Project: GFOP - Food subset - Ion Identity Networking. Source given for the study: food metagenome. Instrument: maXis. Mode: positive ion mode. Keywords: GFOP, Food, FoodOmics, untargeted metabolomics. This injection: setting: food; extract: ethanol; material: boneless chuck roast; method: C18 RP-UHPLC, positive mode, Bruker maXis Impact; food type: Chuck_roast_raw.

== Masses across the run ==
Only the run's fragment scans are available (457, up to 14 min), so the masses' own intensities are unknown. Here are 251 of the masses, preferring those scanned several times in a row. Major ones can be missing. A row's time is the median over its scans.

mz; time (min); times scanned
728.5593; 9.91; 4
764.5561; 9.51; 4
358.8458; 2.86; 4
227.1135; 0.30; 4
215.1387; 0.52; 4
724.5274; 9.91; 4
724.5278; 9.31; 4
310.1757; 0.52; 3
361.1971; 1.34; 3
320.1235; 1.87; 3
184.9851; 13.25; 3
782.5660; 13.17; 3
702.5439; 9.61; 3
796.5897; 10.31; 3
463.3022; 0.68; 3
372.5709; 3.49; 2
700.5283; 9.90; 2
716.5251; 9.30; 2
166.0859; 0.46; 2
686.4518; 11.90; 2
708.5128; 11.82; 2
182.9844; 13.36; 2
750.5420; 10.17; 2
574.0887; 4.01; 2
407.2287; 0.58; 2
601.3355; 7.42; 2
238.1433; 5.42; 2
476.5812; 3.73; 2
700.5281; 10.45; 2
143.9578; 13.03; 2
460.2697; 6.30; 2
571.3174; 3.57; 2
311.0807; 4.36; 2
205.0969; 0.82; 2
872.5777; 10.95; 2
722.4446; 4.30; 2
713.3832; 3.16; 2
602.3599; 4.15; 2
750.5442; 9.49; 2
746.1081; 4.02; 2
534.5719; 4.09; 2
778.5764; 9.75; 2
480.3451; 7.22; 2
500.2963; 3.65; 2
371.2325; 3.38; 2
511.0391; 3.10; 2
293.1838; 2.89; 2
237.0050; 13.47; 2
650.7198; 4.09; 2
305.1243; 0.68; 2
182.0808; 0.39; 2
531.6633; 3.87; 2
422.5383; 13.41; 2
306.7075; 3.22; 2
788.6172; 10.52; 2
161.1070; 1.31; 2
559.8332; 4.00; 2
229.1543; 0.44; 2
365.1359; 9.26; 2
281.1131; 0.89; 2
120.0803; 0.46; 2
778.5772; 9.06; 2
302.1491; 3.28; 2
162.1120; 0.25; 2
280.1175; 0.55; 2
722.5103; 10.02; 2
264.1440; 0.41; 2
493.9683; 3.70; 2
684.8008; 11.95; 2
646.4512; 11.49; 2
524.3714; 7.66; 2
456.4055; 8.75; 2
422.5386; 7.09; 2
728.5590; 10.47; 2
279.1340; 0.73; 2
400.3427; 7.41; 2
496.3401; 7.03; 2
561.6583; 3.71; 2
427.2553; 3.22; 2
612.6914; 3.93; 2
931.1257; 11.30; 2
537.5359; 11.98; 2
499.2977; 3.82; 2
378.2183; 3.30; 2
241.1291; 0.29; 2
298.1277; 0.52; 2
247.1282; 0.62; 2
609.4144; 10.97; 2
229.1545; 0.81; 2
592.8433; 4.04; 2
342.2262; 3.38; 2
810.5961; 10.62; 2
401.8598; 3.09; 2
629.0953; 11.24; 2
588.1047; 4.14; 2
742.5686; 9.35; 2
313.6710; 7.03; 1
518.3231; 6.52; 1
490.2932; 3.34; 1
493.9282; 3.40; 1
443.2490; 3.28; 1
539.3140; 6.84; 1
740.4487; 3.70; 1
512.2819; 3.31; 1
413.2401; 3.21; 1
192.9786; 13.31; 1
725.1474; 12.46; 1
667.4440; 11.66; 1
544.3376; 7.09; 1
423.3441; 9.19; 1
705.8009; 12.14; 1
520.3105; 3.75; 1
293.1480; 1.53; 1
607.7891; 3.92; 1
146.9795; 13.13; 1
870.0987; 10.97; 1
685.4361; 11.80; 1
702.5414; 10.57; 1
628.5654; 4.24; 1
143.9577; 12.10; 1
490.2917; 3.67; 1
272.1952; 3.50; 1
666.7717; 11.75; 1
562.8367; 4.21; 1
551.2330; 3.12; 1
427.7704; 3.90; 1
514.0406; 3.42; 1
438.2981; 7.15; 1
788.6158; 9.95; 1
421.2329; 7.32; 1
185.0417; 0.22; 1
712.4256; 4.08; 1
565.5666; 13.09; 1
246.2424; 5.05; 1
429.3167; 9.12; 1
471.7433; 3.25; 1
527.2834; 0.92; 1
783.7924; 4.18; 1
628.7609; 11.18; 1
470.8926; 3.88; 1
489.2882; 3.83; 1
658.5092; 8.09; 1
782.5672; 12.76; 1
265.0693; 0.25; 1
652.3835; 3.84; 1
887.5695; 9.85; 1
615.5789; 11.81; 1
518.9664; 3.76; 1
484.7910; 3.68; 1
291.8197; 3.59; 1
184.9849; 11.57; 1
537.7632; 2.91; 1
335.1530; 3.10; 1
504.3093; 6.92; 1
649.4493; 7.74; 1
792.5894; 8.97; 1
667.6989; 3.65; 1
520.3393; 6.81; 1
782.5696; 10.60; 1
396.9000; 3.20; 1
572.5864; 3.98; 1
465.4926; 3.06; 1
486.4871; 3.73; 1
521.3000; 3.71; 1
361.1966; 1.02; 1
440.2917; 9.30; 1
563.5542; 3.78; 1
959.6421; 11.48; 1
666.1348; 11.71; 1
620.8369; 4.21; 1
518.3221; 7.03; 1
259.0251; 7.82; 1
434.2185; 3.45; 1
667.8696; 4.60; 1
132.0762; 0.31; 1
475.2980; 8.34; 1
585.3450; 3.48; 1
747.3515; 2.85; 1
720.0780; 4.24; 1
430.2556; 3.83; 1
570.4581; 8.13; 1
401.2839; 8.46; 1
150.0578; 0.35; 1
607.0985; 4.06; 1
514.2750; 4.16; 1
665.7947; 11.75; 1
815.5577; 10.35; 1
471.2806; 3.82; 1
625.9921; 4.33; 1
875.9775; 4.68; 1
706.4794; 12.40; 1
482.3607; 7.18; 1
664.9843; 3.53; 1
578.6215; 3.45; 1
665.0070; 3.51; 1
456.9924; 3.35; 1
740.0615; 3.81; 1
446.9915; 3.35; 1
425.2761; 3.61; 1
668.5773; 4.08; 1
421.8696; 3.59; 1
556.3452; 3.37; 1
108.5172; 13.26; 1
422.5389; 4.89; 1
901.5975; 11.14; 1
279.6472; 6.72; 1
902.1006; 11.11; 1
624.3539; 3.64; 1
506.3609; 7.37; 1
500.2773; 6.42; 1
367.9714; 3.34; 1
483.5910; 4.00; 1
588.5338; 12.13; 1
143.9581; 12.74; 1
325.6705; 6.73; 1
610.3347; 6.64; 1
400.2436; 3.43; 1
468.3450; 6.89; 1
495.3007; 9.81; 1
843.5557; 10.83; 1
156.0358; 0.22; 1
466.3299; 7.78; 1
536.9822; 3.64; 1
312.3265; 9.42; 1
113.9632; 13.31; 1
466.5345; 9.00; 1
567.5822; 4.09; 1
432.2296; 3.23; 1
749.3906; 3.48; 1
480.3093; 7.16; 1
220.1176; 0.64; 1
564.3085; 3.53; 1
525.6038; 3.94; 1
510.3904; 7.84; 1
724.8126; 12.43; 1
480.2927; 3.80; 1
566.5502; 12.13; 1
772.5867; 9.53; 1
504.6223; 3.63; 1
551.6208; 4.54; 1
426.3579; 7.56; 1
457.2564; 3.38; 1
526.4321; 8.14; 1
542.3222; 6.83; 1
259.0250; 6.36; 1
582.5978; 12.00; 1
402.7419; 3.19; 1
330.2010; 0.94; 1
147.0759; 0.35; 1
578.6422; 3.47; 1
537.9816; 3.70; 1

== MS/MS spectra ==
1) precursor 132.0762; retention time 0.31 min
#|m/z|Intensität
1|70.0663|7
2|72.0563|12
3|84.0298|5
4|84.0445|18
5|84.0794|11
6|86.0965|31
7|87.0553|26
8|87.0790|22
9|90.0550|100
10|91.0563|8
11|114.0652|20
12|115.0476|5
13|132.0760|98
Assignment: [M+H]+ of C4H9N3O2, probably Creatine, CN(CC(=O)O)C(=N)N. (p = 0.82). Likely class: Carboxylic acids and derivatives.
Structure candidates for C4H9N3O2 [M+H]+, most likely first:
  Creatine, CN(CC(=O)O)C(=N)N: 82%
  other: 18%
Peaks:
  132.0760 precursor
  114.0652 C4H8N3O+ loss of H2O
  90.0550 C3H8NO2+ loss of CH2N2
  87.0553 C3H7N2O+ loss of CH3NO

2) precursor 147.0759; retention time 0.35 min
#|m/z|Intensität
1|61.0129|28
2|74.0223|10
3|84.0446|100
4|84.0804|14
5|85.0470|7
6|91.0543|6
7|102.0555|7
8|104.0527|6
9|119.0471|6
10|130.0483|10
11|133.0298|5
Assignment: [M+H]+ of C5H10N2O3, probably Glutamine, NC(=O)CCC(N)C(=O)O. (p = 0.83). Likely class: Carboxylic acids and derivatives.
Structure candidates for C5H10N2O3 [M+H]+, most likely first:
  Glutamine, NC(=O)CCC(N)C(=O)O: 83%
  other: 17%
Peaks:
  130.0483 C5H8NO3+ loss of NH3
  102.0555 C4H8NO2+ loss of CH3NO
  84.0446 C4H6NO+ loss of CH5NO2
  74.0223 C2H4NO2+ loss of C3H7NO

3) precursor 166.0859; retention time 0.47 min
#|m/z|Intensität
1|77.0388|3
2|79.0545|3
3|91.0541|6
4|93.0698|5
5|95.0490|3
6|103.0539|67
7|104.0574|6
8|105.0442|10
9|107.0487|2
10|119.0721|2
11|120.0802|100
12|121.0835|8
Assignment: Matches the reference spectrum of Phenylalanine. Formula C9H11NO2, ion [M+H]+, structure NC(Cc1ccccc1)C(=O)O. Class: Organic acids and derivatives / Carboxylic acids and derivatives.
Peaks:
  120.0802 C8H10N+ phenylalanine immonium
  103.0539 C8H7+ loss of CH5NO2
  95.0490 C6H7O+ loss of C3H5NO
  93.0698 C7H9+ from *Cc1ccccc1
  91.0541 C7H7+ benzyl/tropylium
  79.0545 C6H7+ from *c1ccccc1

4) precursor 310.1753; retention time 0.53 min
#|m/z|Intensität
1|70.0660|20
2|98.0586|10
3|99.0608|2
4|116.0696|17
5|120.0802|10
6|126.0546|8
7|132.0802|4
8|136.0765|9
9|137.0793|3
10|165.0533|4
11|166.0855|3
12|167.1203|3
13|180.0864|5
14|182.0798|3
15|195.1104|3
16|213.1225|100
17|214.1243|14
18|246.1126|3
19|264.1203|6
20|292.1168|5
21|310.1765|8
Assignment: [M+H]+ of C15H23N3O4; probably Pro-Pro-Pro, O=C(O)C1CCCN1C(=O)C1CCCN1C(=O)C1CCCN1 or a near isomer. (p = 0.74). Likely class: Polypeptides.
Peaks:
  310.1765 precursor
  264.1203 C14H18NO4+ loss of CH6N2
  213.1225 C10H17N2O3+ loss of C5H7NO
  165.0533 C9H9O3+
  126.0546 C6H8NO2+
  120.0802 C8H10N+
  116.0696 C5H10NO2+
  98.0586 C5H8NO+
  70.0660 C4H8N+

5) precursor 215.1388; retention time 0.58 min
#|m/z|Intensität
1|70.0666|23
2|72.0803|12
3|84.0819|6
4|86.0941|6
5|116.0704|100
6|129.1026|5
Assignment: Neutral formula C10H18N2O3 ([M+H]+); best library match Valylproline, SMILES CC(C)C(N)C(=O)N1CCCC1C(=O)O. Class: Organic acids and derivatives / Carboxylic acids and derivatives.
Peaks:
  129.1026 C6H13N2O+ loss of C4H6O2
  116.0704 C5H10NO2+ from *N1CCCC1C(=O)O
  72.0803 C4H10N+ valine immonium

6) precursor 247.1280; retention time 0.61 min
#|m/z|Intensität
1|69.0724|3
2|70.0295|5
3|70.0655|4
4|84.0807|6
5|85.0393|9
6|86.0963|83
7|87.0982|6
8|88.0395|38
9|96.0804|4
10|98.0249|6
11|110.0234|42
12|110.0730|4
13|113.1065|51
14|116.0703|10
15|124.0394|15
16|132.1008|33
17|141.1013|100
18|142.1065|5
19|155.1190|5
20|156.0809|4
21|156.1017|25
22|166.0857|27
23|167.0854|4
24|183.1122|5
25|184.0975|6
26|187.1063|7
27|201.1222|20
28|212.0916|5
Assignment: Formula C10H18N2O5, ion [M+H]+. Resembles aspartylleucine (CC(C)CC(NC(=O)C(N)CC(=O)O)C(=O)O) but not peak for peak; possibly an isomer. Belongs to Organic acids and derivatives > Carboxylic acids and derivatives.
Peaks:
  212.0916 C10H14NO4+ loss of H2O + NH3
  201.1222 C9H17N2O3+ loss of CH2O2
  187.1063 C8H15N2O3+ loss of C2H4O2
  184.0975 C9H14NO3+ loss of CH5NO2
  183.1122 C9H15N2O2+ loss of CH2O2 + H2O
  166.0857 C9H12NO2+
  156.1017 C8H14NO2+ loss of C2H5NO3
  141.1013 C7H13N2O+
  132.1008 C6H14NO2+
  124.0394 C6H6NO2+
  116.0703 C5H10NO2+
  113.1065 C6H13N2+
  110.0234 C5H4NO2+
  88.0395 C3H6NO2+
  86.0963 C5H12N+
  85.0393 C3H5N2O+
  84.0807 C5H10N+
  70.0655 C4H8N+
  70.0295 C3H4NO+

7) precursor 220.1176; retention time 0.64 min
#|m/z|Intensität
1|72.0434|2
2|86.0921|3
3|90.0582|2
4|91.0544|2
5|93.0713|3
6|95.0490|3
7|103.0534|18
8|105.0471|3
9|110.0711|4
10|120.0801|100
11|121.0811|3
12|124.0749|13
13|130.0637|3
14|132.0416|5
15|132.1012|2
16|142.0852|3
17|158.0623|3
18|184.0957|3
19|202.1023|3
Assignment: [M+H]+ of C9H17NO5; a weak lead is pantothenic acid, CC(C)(CO)C(O)C(=O)NCCC(=O)O or something close to it. (p = 0.62). Likely class: Carboxylic acids and derivatives.
Structure candidates for C9H17NO5 [M+H]+, most likely first:
  pantothenic acid, CC(C)(CO)C(O)C(=O)NCCC(=O)O: 38%
  other: 62%
Peaks:
  124.0749 C7H10NO+
  120.0801 C8H10N+
  103.0534 C8H7+

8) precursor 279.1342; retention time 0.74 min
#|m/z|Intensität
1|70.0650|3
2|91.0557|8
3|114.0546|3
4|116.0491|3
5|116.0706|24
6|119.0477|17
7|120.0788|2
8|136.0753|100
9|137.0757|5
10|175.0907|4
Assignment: C14H18N2O4, seen as [M+H]+. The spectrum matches tyrosyl-proline, NC(Cc1ccc(O)cc1)C(=O)N1CCCC1C(=O)O (MSI level 2). Compound class: Carboxylic acids and derivatives.
Peaks:
  136.0753 C8H10NO+ tyrosine immonium
  119.0477 C8H7O+
  116.0706 C5H10NO2+ from *N1CCCC1C(=O)O
  114.0546 C5H8NO2+ from *N1CCCC1C(=O)O
  70.0650 C4H8N+ pyrrolinium (proline/pyrrolidine immonium)

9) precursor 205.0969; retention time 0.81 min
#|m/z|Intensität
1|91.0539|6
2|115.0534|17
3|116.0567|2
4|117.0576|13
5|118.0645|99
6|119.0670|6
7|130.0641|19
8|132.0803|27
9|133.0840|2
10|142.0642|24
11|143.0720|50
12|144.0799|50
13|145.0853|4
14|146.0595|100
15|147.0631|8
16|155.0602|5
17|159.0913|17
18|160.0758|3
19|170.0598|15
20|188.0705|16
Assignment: Tryptophan, C11H12N2O2, [M+H]+, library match (level 2). SMILES NC(Cc1c[nH]c2ccccc12)C(=O)O. (Indoles and derivatives).
Peaks:
  188.0705 C11H10NO2+ loss of NH3
  170.0598 C11H8NO+ loss of H2O + NH3
  159.0913 C10H11N2+ tryptophan immonium
  146.0595 C9H8NO+ loss of C2H5NO
  144.0799 C10H10N+ loss of CH3NO2
  143.0720 C10H9N+•
  142.0642 C10H8N+ loss of CH5NO2
  132.0803 C9H10N+ from *Cc1c[nH]c2ccccc12
  130.0641 C9H8N+ indolylmethyl (quinolinium)
  118.0645 C8H8N+ from *c1c[nH]c2ccccc12
  117.0576 C8H7N+•
  115.0534 C9H7+ loss of C2H6N2O2
  91.0539 C7H7+

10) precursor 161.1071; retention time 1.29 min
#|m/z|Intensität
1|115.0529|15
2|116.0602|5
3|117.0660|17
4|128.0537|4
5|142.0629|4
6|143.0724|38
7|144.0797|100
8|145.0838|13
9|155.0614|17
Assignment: [M+H]+ of C10H12N2, probably Tryptamine, NCCc1c[nH]c2ccccc12. (p = 0.83). Likely class: Indoles and derivatives.
Structure candidates for C10H12N2 [M+H]+, most likely first:
  Tryptamine, NCCc1c[nH]c2ccccc12: 83%
  other: 17%
Peaks:
  144.0797 C10H10N+ loss of NH3
  143.0724 C10H9N+•
  115.0529 C9H7+ loss of CH6N2

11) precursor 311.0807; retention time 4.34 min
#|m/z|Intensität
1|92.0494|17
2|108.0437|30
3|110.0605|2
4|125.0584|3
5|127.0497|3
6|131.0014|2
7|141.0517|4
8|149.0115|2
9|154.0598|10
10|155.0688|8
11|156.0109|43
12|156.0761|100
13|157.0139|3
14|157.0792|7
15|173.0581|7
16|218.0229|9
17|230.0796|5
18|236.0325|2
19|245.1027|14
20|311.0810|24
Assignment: [M+H]+ of C12H14N4O4S, probably Sulfadimethoxine, COc1cc(NS(=O)(=O)c2ccc(N)cc2)nc(OC)n1. (p = 0.79). Likely class: Benzene and substituted derivatives.
Structure candidates for C12H14N4O4S [M+H]+, most likely first:
  Sulfadimethoxine, COc1cc(NS(=O)(=O)c2ccc(N)cc2)nc(OC)n1: 79%
  sulphamoprine, COc1cc(OC)nc(NS(=O)(=O)c2ccc(N)cc2)n1: 9%
  Sulfadoxine, COc1ncnc(NS(=O)(=O)c2ccc(N)cc2)c1OC: 5%
  other: 7%
Peaks:
  311.0810 precursor
  245.1027 C12H13N4O2+ loss of H2O2S
  218.0229 C6H8N3O4S+ from *S(=O)(=O)Nc1cc(OC)nc(OC)n1
  156.0761 C6H10N3O2+ from *Nc1cc(OC)nc(OC)n1
  156.0109 C6H6NO2S+ from *S(=O)(=O)c1ccc(N)cc1
  154.0598 C6H8N3O2+ from *Nc1cc(OC)nc(OC)n1
  108.0437 C6H6NO+
  92.0494 C6H6N+ from *c1ccc(N)cc1

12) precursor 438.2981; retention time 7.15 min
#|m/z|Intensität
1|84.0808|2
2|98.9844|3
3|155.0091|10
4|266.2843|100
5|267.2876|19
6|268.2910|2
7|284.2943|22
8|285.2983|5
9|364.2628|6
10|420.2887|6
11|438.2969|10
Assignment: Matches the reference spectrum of LPE O-16:1: C21H44NO6P, ion [M+H]+. Belongs to ether lysophosphatidylethanolamine.
Peaks:
  438.2969 precursor
  420.2887 C21H43NO5P+ loss of H2O
  284.2943 C18H38NO+
  266.2843 C18H36N+
  155.0091 C3H8O5P+
  98.9844 H4O4P+
  84.0808 C5H10N+

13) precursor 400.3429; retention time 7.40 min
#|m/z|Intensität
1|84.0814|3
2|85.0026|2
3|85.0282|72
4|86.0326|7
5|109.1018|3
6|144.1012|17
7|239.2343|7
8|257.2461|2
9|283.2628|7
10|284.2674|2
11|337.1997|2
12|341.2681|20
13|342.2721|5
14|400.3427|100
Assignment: [M+H]+ of CAR 16:0, C23H45NO4 (rule-based lipid annotation).
Peaks:
  400.3427 precursor
  341.2681 C20H37O4+ loss of C3H9N
  283.2628 C18H35O2+
  144.1012 C7H14NO2+
  85.0282 C4H5O2+

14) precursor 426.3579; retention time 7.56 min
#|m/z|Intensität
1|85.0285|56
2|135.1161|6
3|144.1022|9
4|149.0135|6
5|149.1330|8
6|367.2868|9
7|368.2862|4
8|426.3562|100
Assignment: Level 3: CAR 18:1 | C25H47NO4 | [M+H]+.
Peaks:
  426.3562 precursor
  149.1330 C11H17+
  144.1022 C7H14NO2+
  135.1161 C10H15+
  85.0285 C4H5O2+

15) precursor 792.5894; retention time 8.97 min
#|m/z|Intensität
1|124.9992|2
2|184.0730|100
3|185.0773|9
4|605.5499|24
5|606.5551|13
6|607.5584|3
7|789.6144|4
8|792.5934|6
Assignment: ether phosphatidylcholine; PC O-38:6; C46H82NO7P; [M+H]+. Only the total of carbons and double bonds is known.
Peaks:
  792.5934 precursor
  605.5499 C39H73O4+
  184.0730 C5H15NO4P+

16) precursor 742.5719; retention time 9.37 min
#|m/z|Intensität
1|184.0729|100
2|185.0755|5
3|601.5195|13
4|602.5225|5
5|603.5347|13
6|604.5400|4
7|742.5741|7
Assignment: [M+H]+ of PC O-34:3, C42H80NO7P (rule-based lipid annotation).
Peaks:
  742.5741 precursor
  603.5347 C39H71O4+
  601.5195 C39H69O4+
  184.0729 C5H15NO4P+

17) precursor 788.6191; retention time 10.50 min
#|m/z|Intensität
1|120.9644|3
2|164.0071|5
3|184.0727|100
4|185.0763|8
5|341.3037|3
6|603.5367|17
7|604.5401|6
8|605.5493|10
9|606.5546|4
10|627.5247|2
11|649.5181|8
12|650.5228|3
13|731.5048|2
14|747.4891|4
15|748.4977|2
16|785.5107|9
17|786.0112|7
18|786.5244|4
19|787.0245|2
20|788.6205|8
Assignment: Level 3: PC 36:1 | C44H86NO8P | [M+H]+.
Peaks:
  788.6205 precursor
  649.5181 C36H74O7P+
  605.5493 C39H73O4+
  184.0727 C5H15NO4P+

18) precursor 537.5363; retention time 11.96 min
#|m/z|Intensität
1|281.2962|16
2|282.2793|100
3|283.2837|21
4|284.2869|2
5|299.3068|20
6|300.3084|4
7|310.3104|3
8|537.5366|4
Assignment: [M+H]+ of C34H68N2O2; a weak lead is N-[2-(hexadecanoylamino)ethyl]hexadecanamide, CCCCCCCCCCCCCCCC(=O)NCCNC(=O)CCCCCCCCCCCCCCC or something close to it. (p = 0.68). Likely class: Fatty Acyls.
Peaks:
  537.5366 precursor
  299.3068 C18H39N2O+
  282.2793 C18H36NO+
  281.2962 C18H37N2+

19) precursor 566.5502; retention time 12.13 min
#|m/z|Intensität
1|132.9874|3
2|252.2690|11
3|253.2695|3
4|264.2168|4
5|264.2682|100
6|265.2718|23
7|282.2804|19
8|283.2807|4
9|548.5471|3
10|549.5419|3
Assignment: Cer 18:1;O2/18:0, C36H71NO3, [M+H]+; ceramide by its class-specific fragments. Double-bond positions are not determined.
Peaks:
  282.2804 C18H36NO+
  264.2682 C18H34N+
  252.2690 C17H34N+

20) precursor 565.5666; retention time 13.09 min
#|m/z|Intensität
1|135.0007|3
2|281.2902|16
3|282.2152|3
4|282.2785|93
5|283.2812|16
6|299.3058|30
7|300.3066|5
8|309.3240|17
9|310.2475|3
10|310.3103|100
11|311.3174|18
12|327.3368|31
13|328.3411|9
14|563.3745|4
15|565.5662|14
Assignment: [M+H]+ of C36H72N2O2; probably N-[2-(hexadecanoylamino)ethyl]octadecanamide, CCCCCCCCCCCCCCCCCC(=O)NCCNC(=O)CCCCCCCCCCCCCCC or a near isomer. (p = 0.73). Likely class: Fatty Acyls.
Peaks:
  565.5662 precursor
  327.3368 C20H43N2O+
  310.3103 C20H40NO+
  309.3240 C20H41N2+
  299.3058 C18H39N2O+
  282.2785 C18H36NO+

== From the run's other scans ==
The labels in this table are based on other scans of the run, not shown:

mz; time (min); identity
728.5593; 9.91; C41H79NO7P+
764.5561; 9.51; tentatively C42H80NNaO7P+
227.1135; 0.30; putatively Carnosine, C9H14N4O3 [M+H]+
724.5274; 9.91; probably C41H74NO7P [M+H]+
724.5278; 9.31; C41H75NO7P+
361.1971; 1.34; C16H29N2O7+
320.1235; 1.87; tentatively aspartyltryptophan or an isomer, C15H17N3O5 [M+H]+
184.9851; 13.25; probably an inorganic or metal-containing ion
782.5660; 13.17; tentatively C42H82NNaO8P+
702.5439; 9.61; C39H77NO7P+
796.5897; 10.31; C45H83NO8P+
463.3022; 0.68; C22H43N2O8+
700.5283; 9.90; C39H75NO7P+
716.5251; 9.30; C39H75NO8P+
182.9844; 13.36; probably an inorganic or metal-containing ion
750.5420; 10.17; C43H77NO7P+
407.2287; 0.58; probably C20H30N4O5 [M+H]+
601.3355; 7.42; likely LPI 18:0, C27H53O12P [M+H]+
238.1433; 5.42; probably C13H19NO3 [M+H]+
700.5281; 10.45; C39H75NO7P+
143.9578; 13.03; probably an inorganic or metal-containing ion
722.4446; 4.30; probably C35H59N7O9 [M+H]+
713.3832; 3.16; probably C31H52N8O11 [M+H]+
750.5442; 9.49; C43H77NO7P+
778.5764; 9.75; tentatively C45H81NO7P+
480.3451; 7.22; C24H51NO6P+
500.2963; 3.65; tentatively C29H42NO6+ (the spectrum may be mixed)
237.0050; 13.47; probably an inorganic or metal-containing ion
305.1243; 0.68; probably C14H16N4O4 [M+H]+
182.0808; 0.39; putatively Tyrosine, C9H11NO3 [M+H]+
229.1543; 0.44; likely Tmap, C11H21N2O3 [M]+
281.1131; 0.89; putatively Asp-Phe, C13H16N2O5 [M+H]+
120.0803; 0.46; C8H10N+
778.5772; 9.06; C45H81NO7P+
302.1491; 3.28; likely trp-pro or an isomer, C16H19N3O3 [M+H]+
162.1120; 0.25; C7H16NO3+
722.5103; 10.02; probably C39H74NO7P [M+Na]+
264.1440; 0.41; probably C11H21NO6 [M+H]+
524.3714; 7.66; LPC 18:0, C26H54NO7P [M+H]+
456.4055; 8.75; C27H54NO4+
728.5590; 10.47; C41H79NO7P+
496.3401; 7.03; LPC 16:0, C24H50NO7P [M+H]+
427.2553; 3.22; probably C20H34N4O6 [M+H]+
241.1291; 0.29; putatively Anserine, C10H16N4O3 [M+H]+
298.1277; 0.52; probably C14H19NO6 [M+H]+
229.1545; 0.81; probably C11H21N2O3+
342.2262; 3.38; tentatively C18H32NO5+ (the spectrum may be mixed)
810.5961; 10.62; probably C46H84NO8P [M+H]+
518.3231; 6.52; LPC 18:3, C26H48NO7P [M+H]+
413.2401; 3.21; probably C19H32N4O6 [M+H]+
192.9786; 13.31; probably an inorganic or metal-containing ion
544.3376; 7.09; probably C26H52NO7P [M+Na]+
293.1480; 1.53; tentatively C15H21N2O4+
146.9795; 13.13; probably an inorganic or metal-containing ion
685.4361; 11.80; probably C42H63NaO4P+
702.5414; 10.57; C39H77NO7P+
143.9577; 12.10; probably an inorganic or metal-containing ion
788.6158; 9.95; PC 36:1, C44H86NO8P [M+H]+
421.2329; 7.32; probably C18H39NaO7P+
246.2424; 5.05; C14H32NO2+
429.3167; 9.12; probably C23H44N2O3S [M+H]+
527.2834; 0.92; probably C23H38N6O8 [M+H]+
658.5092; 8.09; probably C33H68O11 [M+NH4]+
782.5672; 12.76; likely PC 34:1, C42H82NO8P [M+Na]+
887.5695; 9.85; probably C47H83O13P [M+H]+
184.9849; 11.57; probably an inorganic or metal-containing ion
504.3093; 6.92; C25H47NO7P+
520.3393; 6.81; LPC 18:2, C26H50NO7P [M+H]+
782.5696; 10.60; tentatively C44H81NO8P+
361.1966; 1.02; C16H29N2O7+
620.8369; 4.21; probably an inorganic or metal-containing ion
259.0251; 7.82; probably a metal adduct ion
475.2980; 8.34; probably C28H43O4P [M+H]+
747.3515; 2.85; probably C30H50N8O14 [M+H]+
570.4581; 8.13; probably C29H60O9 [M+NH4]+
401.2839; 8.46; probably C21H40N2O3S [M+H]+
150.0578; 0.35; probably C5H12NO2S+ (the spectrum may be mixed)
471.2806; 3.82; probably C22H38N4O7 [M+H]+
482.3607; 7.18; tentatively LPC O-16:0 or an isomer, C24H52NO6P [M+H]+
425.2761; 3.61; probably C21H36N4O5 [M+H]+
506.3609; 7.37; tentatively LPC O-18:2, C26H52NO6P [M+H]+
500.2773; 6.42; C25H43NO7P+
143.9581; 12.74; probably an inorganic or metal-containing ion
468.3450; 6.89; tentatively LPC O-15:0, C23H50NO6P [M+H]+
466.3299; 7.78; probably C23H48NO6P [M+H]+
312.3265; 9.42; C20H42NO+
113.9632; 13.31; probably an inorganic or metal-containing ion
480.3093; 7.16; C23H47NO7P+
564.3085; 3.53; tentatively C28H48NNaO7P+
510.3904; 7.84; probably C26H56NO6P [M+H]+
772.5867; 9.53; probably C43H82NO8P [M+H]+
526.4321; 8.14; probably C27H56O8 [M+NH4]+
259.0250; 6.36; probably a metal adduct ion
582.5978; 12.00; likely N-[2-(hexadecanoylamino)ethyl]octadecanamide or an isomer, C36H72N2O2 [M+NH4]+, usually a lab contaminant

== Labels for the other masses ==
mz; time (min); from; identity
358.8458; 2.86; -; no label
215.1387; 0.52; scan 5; putatively Valylproline, C10H18N2O3 [M+H]+
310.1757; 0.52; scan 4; likely Pro-Pro-Pro or an isomer, C15H23N3O4 [M+H]+
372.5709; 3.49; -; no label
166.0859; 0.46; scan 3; putatively Phenylalanine, C9H11NO2 [M+H]+
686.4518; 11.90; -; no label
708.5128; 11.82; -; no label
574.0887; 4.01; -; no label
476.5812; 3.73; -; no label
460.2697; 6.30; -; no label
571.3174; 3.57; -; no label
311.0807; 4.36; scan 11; likely Sulfadimethoxine, C12H14N4O4S [M+H]+, often an added standard
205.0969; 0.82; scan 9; putatively Tryptophan, C11H12N2O2 [M+H]+
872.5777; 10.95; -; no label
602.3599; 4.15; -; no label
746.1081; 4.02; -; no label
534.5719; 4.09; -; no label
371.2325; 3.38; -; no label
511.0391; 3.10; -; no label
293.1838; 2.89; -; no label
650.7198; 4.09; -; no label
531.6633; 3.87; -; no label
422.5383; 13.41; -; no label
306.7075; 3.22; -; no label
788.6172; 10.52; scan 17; PC 36:1, C44H86NO8P [M+H]+
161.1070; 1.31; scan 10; likely Tryptamine, C10H12N2 [M+H]+
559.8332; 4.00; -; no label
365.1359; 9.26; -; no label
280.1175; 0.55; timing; probably [M+H-H2O]+ of the molecule that gives 298.1277 (C14H19NO6)
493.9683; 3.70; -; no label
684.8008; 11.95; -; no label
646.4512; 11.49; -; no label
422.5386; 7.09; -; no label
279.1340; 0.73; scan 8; putatively tyrosyl-proline, C14H18N2O4 [M+H]+
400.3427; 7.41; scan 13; CAR 16:0, C23H45NO4 [M+H]+
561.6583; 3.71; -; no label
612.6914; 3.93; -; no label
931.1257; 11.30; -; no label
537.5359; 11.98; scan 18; tentatively N-[2-(hexadecanoylamino)ethyl]hexadecanamide or an isomer, C34H68N2O2 [M+H]+, usually a lab contaminant
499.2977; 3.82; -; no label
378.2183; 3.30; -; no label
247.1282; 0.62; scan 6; tentatively aspartylleucine or an isomer, C10H18N2O5 [M+H]+
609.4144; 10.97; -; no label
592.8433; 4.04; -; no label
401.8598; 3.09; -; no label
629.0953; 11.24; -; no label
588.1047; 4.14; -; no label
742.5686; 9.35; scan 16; PC O-34:3, C42H80NO7P [M+H]+
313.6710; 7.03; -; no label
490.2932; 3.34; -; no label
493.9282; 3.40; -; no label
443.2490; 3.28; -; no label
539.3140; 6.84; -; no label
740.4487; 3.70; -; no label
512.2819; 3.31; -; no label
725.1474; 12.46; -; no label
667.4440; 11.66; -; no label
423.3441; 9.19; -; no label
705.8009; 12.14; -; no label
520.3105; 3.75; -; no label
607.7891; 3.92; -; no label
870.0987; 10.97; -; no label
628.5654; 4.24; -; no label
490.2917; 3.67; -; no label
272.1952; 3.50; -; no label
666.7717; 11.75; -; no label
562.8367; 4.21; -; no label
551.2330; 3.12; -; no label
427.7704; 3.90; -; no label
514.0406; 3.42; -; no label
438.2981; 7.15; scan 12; putatively LPE O-16:1, C21H44NO6P [M+H]+
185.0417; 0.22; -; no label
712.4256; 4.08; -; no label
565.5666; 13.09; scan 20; likely N-[2-(hexadecanoylamino)ethyl]octadecanamide or an isomer, C36H72N2O2 [M+H]+, usually a lab contaminant
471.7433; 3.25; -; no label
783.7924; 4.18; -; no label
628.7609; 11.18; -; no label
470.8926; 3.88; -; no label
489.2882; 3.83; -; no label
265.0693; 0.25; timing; probably [M+K]+ of the molecule that gives 227.1135 (putatively Carnosine)
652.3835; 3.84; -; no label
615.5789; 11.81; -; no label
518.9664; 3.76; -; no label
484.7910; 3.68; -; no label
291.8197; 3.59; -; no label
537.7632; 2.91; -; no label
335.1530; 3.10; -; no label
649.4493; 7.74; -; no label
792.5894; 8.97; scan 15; PC O-38:6, C46H82NO7P [M+H]+
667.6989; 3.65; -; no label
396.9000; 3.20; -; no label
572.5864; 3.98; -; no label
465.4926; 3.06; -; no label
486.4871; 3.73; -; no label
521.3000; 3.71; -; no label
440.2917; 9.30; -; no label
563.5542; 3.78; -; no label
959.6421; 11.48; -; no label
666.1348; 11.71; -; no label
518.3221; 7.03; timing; probably [M+Na]+ of the molecule that gives 496.3401 (LPC 16:0)
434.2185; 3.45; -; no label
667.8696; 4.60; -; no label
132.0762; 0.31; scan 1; likely Creatine, C4H9N3O2 [M+H]+
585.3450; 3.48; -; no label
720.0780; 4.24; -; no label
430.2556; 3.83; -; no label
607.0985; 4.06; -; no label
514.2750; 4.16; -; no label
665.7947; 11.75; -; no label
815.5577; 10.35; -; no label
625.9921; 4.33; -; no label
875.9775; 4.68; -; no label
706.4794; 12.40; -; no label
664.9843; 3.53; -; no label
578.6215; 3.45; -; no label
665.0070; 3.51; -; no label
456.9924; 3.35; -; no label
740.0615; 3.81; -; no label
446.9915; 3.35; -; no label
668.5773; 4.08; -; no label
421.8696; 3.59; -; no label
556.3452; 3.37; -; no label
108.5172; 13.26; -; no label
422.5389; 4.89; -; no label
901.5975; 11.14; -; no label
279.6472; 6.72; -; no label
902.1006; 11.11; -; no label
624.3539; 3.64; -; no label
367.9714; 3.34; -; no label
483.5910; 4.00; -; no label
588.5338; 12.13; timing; probably [M+Na]+ of the molecule that gives 566.5502 (Cer 18:1;O2/18:0)
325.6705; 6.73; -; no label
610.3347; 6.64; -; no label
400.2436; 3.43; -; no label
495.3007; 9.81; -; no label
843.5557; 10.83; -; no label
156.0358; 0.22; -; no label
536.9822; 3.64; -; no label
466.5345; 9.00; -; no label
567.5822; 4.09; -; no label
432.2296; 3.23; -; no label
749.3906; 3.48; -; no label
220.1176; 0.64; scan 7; tentatively pantothenic acid or an isomer, C9H17NO5 [M+H]+
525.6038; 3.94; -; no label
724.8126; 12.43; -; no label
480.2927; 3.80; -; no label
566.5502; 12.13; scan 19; Cer 18:1;O2/18:0, C36H71NO3 [M+H]+
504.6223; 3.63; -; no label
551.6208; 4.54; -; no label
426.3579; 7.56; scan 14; CAR 18:1, C25H47NO4 [M+H]+
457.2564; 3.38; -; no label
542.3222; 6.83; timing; probably [M+Na]+ of the molecule that gives 520.3393 (LPC 18:2)
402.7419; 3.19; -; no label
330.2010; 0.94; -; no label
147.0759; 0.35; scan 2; likely Glutamine, C5H10N2O3 [M+H]+
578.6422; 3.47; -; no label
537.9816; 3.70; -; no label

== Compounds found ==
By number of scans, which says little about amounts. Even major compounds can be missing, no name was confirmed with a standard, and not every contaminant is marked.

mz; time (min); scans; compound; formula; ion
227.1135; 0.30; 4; putatively Carnosine; C9H14N4O3; [M+H]+
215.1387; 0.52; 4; putatively Valylproline; C10H18N2O3; [M+H]+
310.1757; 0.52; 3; likely Pro-Pro-Pro or an isomer; C15H23N3O4; [M+H]+
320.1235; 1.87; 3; tentatively aspartyltryptophan or an isomer; C15H17N3O5; [M+H]+
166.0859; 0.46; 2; putatively Phenylalanine; C9H11NO2; [M+H]+
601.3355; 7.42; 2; likely LPI 18:0; C27H53O12P; [M+H]+
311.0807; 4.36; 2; likely Sulfadimethoxine, often an added standard; C12H14N4O4S; [M+H]+
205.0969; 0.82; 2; putatively Tryptophan; C11H12N2O2; [M+H]+
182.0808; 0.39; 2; putatively Tyrosine; C9H11NO3; [M+H]+
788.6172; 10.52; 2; PC 36:1; C44H86NO8P; [M+H]+
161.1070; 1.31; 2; likely Tryptamine; C10H12N2; [M+H]+
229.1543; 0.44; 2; likely Tmap; C11H21N2O3; [M]+
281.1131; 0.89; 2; putatively Asp-Phe; C13H16N2O5; [M+H]+
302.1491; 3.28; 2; likely trp-pro or an isomer; C16H19N3O3; [M+H]+
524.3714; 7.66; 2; LPC 18:0; C26H54NO7P; [M+H]+
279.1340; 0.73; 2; putatively tyrosyl-proline; C14H18N2O4; [M+H]+
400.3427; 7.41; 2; CAR 16:0; C23H45NO4; [M+H]+
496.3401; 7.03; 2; LPC 16:0; C24H50NO7P; [M+H]+
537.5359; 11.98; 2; tentatively N-[2-(hexadecanoylamino)ethyl]hexadecanamide or an isomer, usually a lab contaminant; C34H68N2O2; [M+H]+
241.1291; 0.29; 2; putatively Anserine; C10H16N4O3; [M+H]+
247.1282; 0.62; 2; tentatively aspartylleucine or an isomer; C10H18N2O5; [M+H]+
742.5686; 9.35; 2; PC O-34:3; C42H80NO7P; [M+H]+
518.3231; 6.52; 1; LPC 18:3; C26H48NO7P; [M+H]+
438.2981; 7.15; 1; putatively LPE O-16:1; C21H44NO6P; [M+H]+
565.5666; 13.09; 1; likely N-[2-(hexadecanoylamino)ethyl]octadecanamide or an isomer, usually a lab contaminant; C36H72N2O2; [M+H]+
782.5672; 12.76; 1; likely PC 34:1; C42H82NO8P; [M+Na]+
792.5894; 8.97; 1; PC O-38:6; C46H82NO7P; [M+H]+
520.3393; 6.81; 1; LPC 18:2; C26H50NO7P; [M+H]+
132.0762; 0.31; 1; likely Creatine; C4H9N3O2; [M+H]+
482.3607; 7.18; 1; tentatively LPC O-16:0 or an isomer; C24H52NO6P; [M+H]+
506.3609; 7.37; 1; tentatively LPC O-18:2; C26H52NO6P; [M+H]+
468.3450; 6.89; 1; tentatively LPC O-15:0; C23H50NO6P; [M+H]+
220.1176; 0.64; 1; tentatively pantothenic acid or an isomer; C9H17NO5; [M+H]+
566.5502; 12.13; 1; Cer 18:1;O2/18:0; C36H71NO3; [M+H]+
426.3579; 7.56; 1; CAR 18:1; C25H47NO4; [M+H]+
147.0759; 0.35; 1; likely Glutamine; C5H10N2O3; [M+H]+